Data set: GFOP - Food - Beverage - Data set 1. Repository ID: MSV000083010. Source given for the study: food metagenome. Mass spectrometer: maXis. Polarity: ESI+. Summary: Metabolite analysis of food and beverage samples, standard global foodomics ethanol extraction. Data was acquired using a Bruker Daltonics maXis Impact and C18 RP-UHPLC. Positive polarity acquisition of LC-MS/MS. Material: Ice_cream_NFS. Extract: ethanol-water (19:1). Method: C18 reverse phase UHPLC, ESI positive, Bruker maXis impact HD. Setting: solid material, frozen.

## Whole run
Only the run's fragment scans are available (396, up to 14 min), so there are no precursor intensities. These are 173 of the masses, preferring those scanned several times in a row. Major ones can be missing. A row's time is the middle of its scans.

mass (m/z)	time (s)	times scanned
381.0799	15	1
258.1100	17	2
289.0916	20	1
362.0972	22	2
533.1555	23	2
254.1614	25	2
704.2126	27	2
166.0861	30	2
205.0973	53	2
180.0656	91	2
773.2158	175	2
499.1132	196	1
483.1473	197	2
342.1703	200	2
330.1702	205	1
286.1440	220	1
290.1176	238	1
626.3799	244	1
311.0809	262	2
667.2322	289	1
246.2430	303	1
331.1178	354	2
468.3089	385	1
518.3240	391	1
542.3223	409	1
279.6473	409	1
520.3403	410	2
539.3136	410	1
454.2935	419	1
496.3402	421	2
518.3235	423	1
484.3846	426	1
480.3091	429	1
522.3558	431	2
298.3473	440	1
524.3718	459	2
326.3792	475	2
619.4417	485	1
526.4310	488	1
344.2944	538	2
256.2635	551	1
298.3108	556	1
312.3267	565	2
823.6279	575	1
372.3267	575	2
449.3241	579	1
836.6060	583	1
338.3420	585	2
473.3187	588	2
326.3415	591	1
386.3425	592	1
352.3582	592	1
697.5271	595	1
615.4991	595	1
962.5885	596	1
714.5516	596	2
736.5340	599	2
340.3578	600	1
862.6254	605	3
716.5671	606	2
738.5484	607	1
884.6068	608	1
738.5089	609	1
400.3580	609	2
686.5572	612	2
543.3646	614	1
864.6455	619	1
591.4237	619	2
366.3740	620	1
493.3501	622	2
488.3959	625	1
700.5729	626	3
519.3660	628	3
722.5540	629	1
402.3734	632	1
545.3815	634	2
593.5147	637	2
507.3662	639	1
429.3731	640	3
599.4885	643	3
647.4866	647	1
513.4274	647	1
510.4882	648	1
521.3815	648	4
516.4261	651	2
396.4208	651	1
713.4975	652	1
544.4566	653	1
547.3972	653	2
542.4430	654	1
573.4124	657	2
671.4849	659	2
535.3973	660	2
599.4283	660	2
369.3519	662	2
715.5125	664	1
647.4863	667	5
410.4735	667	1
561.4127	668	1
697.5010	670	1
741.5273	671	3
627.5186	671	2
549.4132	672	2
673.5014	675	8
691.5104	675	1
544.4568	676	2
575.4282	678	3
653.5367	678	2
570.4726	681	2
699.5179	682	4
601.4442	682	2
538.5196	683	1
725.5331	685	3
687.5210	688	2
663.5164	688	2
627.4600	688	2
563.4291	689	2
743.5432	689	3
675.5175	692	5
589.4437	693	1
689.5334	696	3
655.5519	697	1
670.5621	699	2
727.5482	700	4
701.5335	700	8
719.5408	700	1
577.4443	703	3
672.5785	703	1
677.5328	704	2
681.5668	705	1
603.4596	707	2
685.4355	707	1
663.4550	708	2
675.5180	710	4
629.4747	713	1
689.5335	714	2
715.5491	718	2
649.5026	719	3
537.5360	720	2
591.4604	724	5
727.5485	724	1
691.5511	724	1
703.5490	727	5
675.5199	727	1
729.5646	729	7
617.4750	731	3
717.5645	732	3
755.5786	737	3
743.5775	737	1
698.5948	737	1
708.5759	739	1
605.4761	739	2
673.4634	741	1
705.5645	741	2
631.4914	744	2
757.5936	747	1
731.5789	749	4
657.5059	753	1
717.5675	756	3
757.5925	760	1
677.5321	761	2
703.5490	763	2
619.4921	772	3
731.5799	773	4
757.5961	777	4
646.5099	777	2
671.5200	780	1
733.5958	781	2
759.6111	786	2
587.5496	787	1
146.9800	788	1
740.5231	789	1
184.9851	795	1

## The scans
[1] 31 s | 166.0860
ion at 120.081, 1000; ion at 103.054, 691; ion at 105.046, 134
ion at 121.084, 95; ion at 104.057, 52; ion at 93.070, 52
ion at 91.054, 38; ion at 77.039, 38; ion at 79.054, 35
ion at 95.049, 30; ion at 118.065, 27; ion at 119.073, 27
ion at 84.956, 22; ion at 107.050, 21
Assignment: Level 2: Phenylalanine | C9H11NO2 | [M+H]+ | NC(Cc1ccccc1)C(=O)O.
Peak formulas, by exact mass: m/z 79.054 C6H7+ (*c1ccccc1); m/z 91.054 C7H7+ benzyl/tropylium; m/z 93.070 C7H9+ (*Cc1ccccc1); m/z 95.049 C6H7O+ (loss of C3H5NO); m/z 103.054 C8H7+ (loss of CH5NO2); m/z 118.065 C8H8N+ (loss of CH4O2); m/z 120.081 C8H10N+ phenylalanine immonium

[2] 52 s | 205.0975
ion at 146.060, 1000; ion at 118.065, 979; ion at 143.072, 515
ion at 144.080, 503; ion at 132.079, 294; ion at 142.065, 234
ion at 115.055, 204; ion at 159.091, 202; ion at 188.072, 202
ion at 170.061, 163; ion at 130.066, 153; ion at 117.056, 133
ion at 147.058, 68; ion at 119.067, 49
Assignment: Level 2: Tryptophan | C11H12N2O2 | [M+H]+ | NC(Cc1c[nH]c2ccccc12)C(=O)O.
Peak formulas, by exact mass: m/z 115.055 C9H7+ (loss of C2H6N2O2); m/z 118.065 C8H8N+ (*c1c[nH]c2ccccc12); m/z 130.066 C9H8N+ indolylmethyl (quinolinium); m/z 142.065 C10H8N+ (loss of CH5NO2); m/z 146.060 C9H8NO+ (loss of C2H5NO); m/z 159.091 C10H11N2+ tryptophan immonium; m/z 170.061 C11H8NO+ (loss of H2O + NH3)

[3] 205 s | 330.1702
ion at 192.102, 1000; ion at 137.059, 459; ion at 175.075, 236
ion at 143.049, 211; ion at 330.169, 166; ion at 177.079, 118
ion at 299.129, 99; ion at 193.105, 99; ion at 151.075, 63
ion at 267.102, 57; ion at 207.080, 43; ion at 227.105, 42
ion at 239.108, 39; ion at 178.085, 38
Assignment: C19H23NO4, seen as [M+H]+. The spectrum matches Reticuline, COc1ccc(CC2c3cc(O)c(OC)cc3CCN2C)cc1O (MSI level 2).
Peak formulas, by exact mass: m/z 137.059 C8H9O2+ (*Cc1ccc(OC)c(O)c1); m/z 143.049 C10H7O+; m/z 151.075 C9H11O2+; m/z 175.075 C11H11O2+; m/z 177.079 C10H11NO2+•; m/z 192.102 C11H14NO2+ (*C1c2cc(O)c(OC)cc2CCN1C); m/z 267.102 C17H15O3+; m/z 299.129 C18H19O4+ (loss of CH5N); m/z 330.169 C19H24NO4+ precursor

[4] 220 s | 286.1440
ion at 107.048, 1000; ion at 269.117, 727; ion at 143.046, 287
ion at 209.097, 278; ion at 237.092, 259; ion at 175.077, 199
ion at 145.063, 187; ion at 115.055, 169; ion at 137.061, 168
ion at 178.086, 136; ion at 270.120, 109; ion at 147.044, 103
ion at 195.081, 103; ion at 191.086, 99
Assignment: Coclaurine, COc1cc2c(cc1O)C(Cc1ccc(O)cc1)NCC2 or a close isomer (C17H19NO3, [M+H]+). Class: Isoquinolines and derivatives.
Peak formulas, by exact mass: m/z 107.048 C7H7O+; m/z 115.055 C9H7+; m/z 147.044 C9H7O2+; m/z 178.086 C10H12NO2+; m/z 191.086 C15H11+; m/z 195.081 C14H11O+ (loss of C3H9NO2); m/z 269.117 C17H17O3+ (loss of NH3)
Possible structures for C17H19NO3 [M+H]+ (probability): 0.33 Coclaurine, COc1cc2c(cc1O)C(Cc1ccc(O)cc1)NCC2; 0.13 COc1cc2c(cc1O)CCNC2Cc1ccc(O)cc1; 0.54 not listed

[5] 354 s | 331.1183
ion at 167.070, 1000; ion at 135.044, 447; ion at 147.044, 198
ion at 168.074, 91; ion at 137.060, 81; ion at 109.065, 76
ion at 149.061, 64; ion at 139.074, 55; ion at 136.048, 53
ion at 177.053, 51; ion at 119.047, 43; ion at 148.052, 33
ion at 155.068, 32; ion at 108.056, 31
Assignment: [M+H]+ of C18H18O6; best candidate, uncertain: COc1cc(OC)c2c(c1)OC(c1ccc3c(c1)OCO3)C(O)C2.
Peak formulas, by exact mass: m/z 109.065 C7H9O+; m/z 135.044 C8H7O2+; m/z 137.060 C8H9O2+; m/z 139.074 C8H11O2+; m/z 147.044 C9H7O2+; m/z 149.061 C9H9O2+; m/z 167.070 C9H11O3+
Possible structures for C18H18O6 [M+H]+ (probability): 0.68 COc1cc(OC)c2c(c1)OC(c1ccc3c(c1)OCO3)C(O)C2; 0.04 COc1cc(O)c(CC2OC2c2ccc3c(c2)OCO3)c(OC)c1; 0.28 not listed

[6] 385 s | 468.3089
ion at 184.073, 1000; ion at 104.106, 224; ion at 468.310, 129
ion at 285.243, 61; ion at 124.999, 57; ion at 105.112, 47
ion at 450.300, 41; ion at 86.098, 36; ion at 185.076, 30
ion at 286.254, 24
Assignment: lysophosphatidylcholine; LPC 14:0; C22H46NO7P; [M+H]+.
Peak formulas, by exact mass: m/z 104.106 C5H14NO+; m/z 124.999 C2H6O4P+; m/z 184.073 C5H15NO4P+; m/z 285.243 C17H33O3+; m/z 468.310 C22H47NO7P+ precursor

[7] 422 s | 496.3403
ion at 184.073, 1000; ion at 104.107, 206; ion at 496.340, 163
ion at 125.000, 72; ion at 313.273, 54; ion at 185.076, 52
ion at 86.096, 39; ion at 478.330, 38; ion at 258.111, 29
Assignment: LPC 16:0, C24H50NO7P, [M+H]+; lysophosphatidylcholine by its class-specific fragments. The spectrum gives chain length, not branching or attachment site.
Peak formulas, by exact mass: m/z 104.107 C5H14NO+; m/z 125.000 C2H6O4P+; m/z 184.073 C5H15NO4P+; m/z 313.273 C19H37O3+; m/z 496.340 C24H51NO7P+ precursor

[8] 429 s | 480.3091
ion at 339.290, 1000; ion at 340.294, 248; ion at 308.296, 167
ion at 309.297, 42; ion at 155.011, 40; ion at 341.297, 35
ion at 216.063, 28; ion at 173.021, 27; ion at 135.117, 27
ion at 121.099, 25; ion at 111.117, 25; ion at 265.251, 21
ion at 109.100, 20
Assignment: lysophosphatidylethanolamine; LPE 18:1; C23H46NO7P; [M+H]+. The chain is known only by its carbons and double bonds.
Peak formulas, by exact mass: m/z 155.011 C3H8O5P+; m/z 308.296 C20H38NO+; m/z 339.290 C21H39O3+

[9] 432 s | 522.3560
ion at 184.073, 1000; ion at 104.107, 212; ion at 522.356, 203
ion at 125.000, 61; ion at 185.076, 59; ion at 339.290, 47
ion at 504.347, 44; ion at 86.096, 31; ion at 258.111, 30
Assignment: [M+H]+ of LPC 18:1, C26H52NO7P (rule-based lipid annotation).
Peak formulas, by exact mass: m/z 104.107 C5H14NO+; m/z 125.000 C2H6O4P+; m/z 184.073 C5H15NO4P+; m/z 339.290 C21H39O3+; m/z 504.347 C26H51NO6P+ (loss of H2O); m/z 522.356 C26H53NO7P+ precursor

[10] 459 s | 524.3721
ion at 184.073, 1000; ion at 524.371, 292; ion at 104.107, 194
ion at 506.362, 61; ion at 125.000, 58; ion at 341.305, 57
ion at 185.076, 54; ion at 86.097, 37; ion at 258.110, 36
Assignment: lysophosphatidylcholine; LPC 18:0; C26H54NO7P; [M+H]+.
Peak formulas, by exact mass: m/z 104.107 C5H14NO+; m/z 125.000 C2H6O4P+; m/z 184.073 C5H15NO4P+; m/z 341.305 C21H41O3+; m/z 506.362 C26H53NO6P+ (loss of H2O); m/z 524.371 C26H55NO7P+ precursor

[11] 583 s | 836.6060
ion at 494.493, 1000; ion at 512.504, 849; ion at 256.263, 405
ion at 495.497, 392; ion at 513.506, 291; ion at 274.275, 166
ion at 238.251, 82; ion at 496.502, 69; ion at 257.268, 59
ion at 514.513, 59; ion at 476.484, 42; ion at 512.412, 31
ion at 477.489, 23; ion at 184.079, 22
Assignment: Probably Hex2Cer 32:0;O2, C44H85NO13, as [M+H]+.
Peak formulas, by exact mass: m/z 256.263 C16H34NO+; m/z 274.275 C16H36NO2+; m/z 476.484 C32H62NO+; m/z 494.493 C32H64NO2+; m/z 512.504 C32H66NO3+

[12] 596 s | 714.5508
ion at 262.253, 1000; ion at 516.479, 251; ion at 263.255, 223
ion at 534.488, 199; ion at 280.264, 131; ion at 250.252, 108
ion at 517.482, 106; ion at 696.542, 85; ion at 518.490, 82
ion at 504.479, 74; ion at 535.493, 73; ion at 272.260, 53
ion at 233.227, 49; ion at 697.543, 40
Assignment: A weak lead: HexCer 34:2;O3, C40H75NO9, [M+H]+.
Peak formulas, by exact mass: m/z 233.227 C17H29+; m/z 250.252 C17H32N+; m/z 262.253 C18H32N+; m/z 280.264 C18H34NO+; m/z 516.479 C34H62NO2+; m/z 534.488 C34H64NO3+; m/z 696.542 C40H74NO8+ (loss of H2O)

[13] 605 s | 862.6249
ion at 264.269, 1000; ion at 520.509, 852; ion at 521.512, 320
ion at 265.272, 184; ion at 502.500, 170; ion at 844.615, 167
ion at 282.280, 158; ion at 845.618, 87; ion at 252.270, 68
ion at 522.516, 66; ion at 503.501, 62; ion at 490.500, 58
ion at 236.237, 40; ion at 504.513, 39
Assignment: [M+H]+ of Hex2Cer 18:1;O2/16:0, C46H87NO13; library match, given at the level the spectrum supports. Double-bond positions are not determined.
Peak formulas, by exact mass: m/z 264.269 C18H34N+; m/z 282.280 C18H36NO+; m/z 502.500 C34H64NO+; m/z 504.513 C34H66NO+; m/z 520.509 C34H66NO2+; m/z 844.615 C46H86NO12+ (loss of H2O)

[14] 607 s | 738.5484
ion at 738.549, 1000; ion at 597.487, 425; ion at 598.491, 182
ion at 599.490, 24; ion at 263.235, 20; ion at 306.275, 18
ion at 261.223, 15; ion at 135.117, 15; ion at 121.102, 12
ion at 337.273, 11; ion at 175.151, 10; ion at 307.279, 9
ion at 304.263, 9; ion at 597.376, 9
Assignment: A weak lead: HexCer 34:1;O3, C40H77NO9, [M+Na]+. This ion alone may not settle the call.
Peak formulas, by exact mass: m/z 263.235 C16H32NaO+; m/z 738.549 C40H77NNaO9+ precursor

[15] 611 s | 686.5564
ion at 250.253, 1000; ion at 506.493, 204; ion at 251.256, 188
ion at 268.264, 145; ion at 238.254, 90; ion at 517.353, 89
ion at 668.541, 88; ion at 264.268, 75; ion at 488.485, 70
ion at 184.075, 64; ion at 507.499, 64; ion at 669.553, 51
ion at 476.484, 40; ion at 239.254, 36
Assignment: A weak lead: HexCer 33:1;O2, C39H75NO8, [M+H]+.
Peak formulas, by exact mass: m/z 250.253 C17H32N+; m/z 264.268 C18H34N+; m/z 268.264 C17H34NO+; m/z 506.493 C33H64NO2+

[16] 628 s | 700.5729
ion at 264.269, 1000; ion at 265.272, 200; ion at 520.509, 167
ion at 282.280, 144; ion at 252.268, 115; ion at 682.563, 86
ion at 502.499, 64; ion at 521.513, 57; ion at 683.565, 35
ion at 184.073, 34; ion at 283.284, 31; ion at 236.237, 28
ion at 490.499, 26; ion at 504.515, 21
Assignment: [M+H]+ of HexCer 18:1;O2/16:0, C40H77NO8 (rule-based lipid annotation).
Peak formulas, by exact mass: m/z 252.268 C17H34N+; m/z 264.269 C18H34N+; m/z 282.280 C18H36NO+; m/z 502.499 C34H64NO+; m/z 520.509 C34H66NO2+; m/z 682.563 C40H76NO7+ (loss of H2O)

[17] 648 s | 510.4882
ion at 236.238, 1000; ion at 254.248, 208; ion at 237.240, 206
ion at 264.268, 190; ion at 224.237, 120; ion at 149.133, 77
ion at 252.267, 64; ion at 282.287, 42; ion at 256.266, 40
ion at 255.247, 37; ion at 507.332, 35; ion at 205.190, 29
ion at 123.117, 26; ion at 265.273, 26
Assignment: Probably Cer 32:1;O2, C32H63NO3, as [M+H]+.
Peak formulas, by exact mass: m/z 149.133 C11H17+; m/z 224.237 C15H30N+; m/z 236.238 C16H30N+; m/z 254.248 C16H32NO+; m/z 264.268 C18H34N+

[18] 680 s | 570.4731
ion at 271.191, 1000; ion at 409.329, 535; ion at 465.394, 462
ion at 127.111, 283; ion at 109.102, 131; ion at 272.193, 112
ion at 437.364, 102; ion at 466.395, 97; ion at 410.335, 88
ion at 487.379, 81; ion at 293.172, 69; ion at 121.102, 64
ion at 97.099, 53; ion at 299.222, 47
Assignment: Lipid: TG 30:1 (C33H60O6, [M+NH4]+).
Peak formulas, by exact mass: m/z 109.102 C8H13+; m/z 121.102 C9H13+; m/z 127.111 C8H15O+; m/z 271.191 C15H27O4+; m/z 299.222 C17H31O4+; m/z 437.364 C27H49O4+; m/z 465.394 C29H53O4+

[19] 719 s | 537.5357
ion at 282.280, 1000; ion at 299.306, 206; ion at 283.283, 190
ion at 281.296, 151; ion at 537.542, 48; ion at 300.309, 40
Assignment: Tentatively N-[2-(hexadecanoylamino)ethyl]hexadecanamide, CCCCCCCCCCCCCCCC(=O)NCCNC(=O)CCCCCCCCCCCCCCC or a related isomer (C34H68N2O2, [M+H]+).
Peak formulas, by exact mass: m/z 281.296 C18H37N2+; m/z 282.280 C18H36NO+; m/z 299.306 C18H39N2O+

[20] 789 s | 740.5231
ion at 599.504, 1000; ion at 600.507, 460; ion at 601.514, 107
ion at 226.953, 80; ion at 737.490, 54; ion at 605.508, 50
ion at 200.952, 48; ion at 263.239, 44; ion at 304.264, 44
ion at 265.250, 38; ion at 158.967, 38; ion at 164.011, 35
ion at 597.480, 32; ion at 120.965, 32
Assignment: phosphatidylethanolamine; PE 36:4; C41H74NO8P; [M+H]+.
Peak formulas, by exact mass: m/z 304.264 C20H34NO+; m/z 599.504 C39H67O4+

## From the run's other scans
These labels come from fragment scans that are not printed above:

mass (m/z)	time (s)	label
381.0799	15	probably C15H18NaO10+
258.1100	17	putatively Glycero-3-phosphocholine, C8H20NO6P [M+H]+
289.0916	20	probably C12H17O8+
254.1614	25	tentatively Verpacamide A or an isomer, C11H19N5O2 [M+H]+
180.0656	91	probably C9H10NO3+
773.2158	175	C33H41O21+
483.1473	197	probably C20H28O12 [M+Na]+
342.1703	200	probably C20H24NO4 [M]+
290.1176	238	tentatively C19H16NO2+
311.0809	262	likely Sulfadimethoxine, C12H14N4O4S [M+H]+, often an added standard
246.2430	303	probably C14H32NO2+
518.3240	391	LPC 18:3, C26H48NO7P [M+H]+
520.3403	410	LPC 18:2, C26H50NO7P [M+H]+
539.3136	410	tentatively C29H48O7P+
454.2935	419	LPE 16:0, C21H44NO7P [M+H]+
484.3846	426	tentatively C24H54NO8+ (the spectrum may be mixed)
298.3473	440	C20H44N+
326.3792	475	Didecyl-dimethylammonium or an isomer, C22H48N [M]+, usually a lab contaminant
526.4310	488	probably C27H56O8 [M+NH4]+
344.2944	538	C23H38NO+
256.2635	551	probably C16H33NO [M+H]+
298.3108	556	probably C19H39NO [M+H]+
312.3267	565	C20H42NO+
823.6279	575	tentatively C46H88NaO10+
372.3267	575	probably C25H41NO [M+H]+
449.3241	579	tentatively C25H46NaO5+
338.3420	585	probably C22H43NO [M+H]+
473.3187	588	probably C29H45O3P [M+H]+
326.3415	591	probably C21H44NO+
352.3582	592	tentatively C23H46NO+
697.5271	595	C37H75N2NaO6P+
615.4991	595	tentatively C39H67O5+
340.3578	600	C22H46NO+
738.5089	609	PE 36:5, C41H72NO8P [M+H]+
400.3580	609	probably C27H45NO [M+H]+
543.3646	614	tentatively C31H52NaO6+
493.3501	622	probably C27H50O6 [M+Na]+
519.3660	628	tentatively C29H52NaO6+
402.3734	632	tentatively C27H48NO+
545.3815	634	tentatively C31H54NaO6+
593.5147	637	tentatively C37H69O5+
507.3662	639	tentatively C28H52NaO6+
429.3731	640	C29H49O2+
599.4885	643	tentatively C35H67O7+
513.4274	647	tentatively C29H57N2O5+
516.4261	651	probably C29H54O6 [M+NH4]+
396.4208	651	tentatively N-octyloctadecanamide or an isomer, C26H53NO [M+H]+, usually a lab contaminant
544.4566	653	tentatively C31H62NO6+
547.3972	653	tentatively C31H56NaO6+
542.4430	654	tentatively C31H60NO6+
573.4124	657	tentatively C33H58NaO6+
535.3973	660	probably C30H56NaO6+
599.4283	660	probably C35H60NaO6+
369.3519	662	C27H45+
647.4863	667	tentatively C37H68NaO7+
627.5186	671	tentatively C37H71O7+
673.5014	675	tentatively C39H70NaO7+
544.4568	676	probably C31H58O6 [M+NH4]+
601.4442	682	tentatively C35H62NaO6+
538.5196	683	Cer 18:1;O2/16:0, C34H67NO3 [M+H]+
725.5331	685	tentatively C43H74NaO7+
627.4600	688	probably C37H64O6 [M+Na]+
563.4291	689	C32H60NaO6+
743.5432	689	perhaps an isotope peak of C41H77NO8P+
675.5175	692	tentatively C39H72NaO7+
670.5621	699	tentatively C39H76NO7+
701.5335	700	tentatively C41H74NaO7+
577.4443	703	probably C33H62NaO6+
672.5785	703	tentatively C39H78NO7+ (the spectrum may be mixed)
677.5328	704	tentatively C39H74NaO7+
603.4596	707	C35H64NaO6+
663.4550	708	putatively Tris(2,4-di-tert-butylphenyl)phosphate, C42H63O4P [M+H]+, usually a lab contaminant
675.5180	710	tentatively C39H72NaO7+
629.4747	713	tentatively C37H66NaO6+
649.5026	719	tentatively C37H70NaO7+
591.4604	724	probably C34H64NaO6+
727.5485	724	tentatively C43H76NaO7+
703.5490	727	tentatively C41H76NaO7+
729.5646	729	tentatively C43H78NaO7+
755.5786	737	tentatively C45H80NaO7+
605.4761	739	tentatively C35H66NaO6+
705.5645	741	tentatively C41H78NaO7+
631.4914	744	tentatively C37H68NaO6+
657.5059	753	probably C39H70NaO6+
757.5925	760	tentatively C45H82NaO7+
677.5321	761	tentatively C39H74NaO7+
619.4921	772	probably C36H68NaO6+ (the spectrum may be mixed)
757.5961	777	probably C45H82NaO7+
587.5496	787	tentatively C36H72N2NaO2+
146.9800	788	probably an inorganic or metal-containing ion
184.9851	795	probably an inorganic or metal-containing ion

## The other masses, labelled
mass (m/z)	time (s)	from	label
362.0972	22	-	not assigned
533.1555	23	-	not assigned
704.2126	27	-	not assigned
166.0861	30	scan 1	putatively Phenylalanine, C9H11NO2 [M+H]+
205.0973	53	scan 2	putatively Tryptophan, C11H12N2O2 [M+H]+
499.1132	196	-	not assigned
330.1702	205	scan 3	putatively Reticuline, C19H23NO4 [M+H]+
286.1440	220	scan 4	Coclaurine or an isomer, C17H19NO3 [M+H]+
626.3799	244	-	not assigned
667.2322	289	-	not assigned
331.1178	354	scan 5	tentatively COc1cc(OC)c2c(c1)OC(c1ccc3c(c1)OCO3)C(O)C2, C18H18O6 [M+H]+
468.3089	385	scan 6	LPC 14:0, C22H46NO7P [M+H]+
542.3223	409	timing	probably [M+Na]+ of the molecule that gives 520.3403 (LPC 18:2)
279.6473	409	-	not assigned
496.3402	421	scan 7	LPC 16:0, C24H50NO7P [M+H]+
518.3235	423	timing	probably [M+Na]+ of the molecule that gives 496.3402 (LPC 16:0)
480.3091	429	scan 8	LPE 18:1, C23H46NO7P [M+H]+
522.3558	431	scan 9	LPC 18:1, C26H52NO7P [M+H]+
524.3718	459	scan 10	LPC 18:0, C26H54NO7P [M+H]+
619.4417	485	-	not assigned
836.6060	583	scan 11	likely Hex2Cer 32:0;O2, C44H85NO13 [M+H]+
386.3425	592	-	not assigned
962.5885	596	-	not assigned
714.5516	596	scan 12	tentatively HexCer 34:2;O3, C40H75NO9 [M+H]+
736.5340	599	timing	probably [M+Na]+ of the molecule that gives 714.5516 (tentatively HexCer 34:2;O3)
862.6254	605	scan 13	putatively Hex2Cer 18:1;O2/16:0, C46H87NO13 [M+H]+
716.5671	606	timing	probably [M+H]+ of the molecule that gives 738.5484 (tentatively HexCer 34:1;O3)
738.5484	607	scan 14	tentatively HexCer 34:1;O3, C40H77NO9 [M+Na]+
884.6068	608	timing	probably [M+Na]+ of the molecule that gives 862.6254 (putatively Hex2Cer 18:1;O2/16:0)
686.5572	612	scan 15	tentatively HexCer 33:1;O2, C39H75NO8 [M+H]+
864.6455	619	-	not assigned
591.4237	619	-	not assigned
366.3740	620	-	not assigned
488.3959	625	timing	probably [M+NH4]+ of the molecule that gives 493.3501 (C27H50O6)
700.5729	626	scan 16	HexCer 18:1;O2/16:0, C40H77NO8 [M+H]+
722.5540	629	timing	probably [M+Na]+ of the molecule that gives 700.5729 (HexCer 18:1;O2/16:0)
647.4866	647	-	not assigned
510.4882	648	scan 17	likely Cer 32:1;O2, C32H63NO3 [M+H]+
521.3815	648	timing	probably [M+Na]+ of the molecule that gives 516.4261 (C29H54O6)
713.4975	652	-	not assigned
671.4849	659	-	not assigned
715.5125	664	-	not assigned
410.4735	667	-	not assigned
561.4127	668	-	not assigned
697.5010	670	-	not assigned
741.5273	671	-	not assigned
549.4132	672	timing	probably [M+Na]+ of the molecule that gives 544.4568 (C31H58O6)
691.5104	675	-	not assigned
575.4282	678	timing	probably [M+Na]+ of the molecule that gives 570.4726 (TG 30:1)
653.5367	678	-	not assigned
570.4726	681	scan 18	TG 30:1, C33H60O6 [M+NH4]+
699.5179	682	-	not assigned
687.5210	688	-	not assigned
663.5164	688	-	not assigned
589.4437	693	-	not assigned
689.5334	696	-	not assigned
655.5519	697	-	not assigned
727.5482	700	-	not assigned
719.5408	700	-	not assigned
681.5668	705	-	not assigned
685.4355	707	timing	probably [M+Na]+ of the molecule that gives 663.4550 (putatively Tris(2,4-di-tert-butylphenyl)phosphate), usually a lab contaminant
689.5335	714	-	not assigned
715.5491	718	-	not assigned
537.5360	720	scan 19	tentatively N-[2-(hexadecanoylamino)ethyl]hexadecanamide or an isomer, C34H68N2O2 [M+H]+, usually a lab contaminant
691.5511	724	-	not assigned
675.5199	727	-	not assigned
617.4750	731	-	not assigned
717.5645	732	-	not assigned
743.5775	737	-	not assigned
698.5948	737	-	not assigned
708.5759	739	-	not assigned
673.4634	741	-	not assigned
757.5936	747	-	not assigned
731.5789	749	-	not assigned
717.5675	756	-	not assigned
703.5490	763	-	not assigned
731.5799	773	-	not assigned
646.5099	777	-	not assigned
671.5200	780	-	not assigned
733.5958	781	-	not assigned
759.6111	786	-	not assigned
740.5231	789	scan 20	PE 36:4, C41H74NO8P [M+H]+

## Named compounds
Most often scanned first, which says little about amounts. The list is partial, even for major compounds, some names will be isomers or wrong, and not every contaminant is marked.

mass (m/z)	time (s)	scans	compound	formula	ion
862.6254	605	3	putatively Hex2Cer 18:1;O2/16:0	C46H87NO13	[M+H]+
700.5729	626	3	HexCer 18:1;O2/16:0	C40H77NO8	[M+H]+
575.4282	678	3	TG 30:1	C33H60O6	probably [M+Na]+
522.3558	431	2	LPC 18:1	C26H52NO7P	[M+H]+
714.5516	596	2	tentatively HexCer 34:2;O3	C40H75NO9	[M+H]+
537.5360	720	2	tentatively N-[2-(hexadecanoylamino)ethyl]hexadecanamide or an isomer, usually a lab contaminant	C34H68N2O2	[M+H]+
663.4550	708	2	putatively Tris(2,4-di-tert-butylphenyl)phosphate, usually a lab contaminant	C42H63O4P	[M+H]+
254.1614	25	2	tentatively Verpacamide A or an isomer	C11H19N5O2	[M+H]+
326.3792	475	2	Didecyl-dimethylammonium or an isomer, usually a lab contaminant	C22H48N	[M]+
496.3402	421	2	LPC 16:0	C24H50NO7P	[M+H]+
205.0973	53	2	putatively Tryptophan	C11H12N2O2	[M+H]+
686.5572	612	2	tentatively HexCer 33:1;O2	C39H75NO8	[M+H]+
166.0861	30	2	putatively Phenylalanine	C9H11NO2	[M+H]+
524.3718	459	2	LPC 18:0	C26H54NO7P	[M+H]+
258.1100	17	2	putatively Glycero-3-phosphocholine	C8H20NO6P	[M+H]+
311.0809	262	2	likely Sulfadimethoxine, often an added standard	C12H14N4O4S	[M+H]+
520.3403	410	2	LPC 18:2	C26H50NO7P	[M+H]+
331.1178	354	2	tentatively COc1cc(OC)c2c(c1)OC(c1ccc3c(c1)OCO3)C(O)C2	C18H18O6	[M+H]+
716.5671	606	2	tentatively HexCer 34:1;O3	C40H77NO9	probably [M+H]+
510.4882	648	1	likely Cer 32:1;O2	C32H63NO3	[M+H]+
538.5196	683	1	Cer 18:1;O2/16:0	C34H67NO3	[M+H]+
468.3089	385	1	LPC 14:0	C22H46NO7P	[M+H]+
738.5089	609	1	PE 36:5	C41H72NO8P	[M+H]+
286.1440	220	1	Coclaurine or an isomer	C17H19NO3	[M+H]+
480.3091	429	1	LPE 18:1	C23H46NO7P	[M+H]+
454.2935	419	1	LPE 16:0	C21H44NO7P	[M+H]+
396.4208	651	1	tentatively N-octyloctadecanamide or an isomer, usually a lab contaminant	C26H53NO	[M+H]+
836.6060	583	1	likely Hex2Cer 32:0;O2	C44H85NO13	[M+H]+
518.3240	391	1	LPC 18:3	C26H48NO7P	[M+H]+
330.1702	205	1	putatively Reticuline	C19H23NO4	[M+H]+
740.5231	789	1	PE 36:4	C41H74NO8P	[M+H]+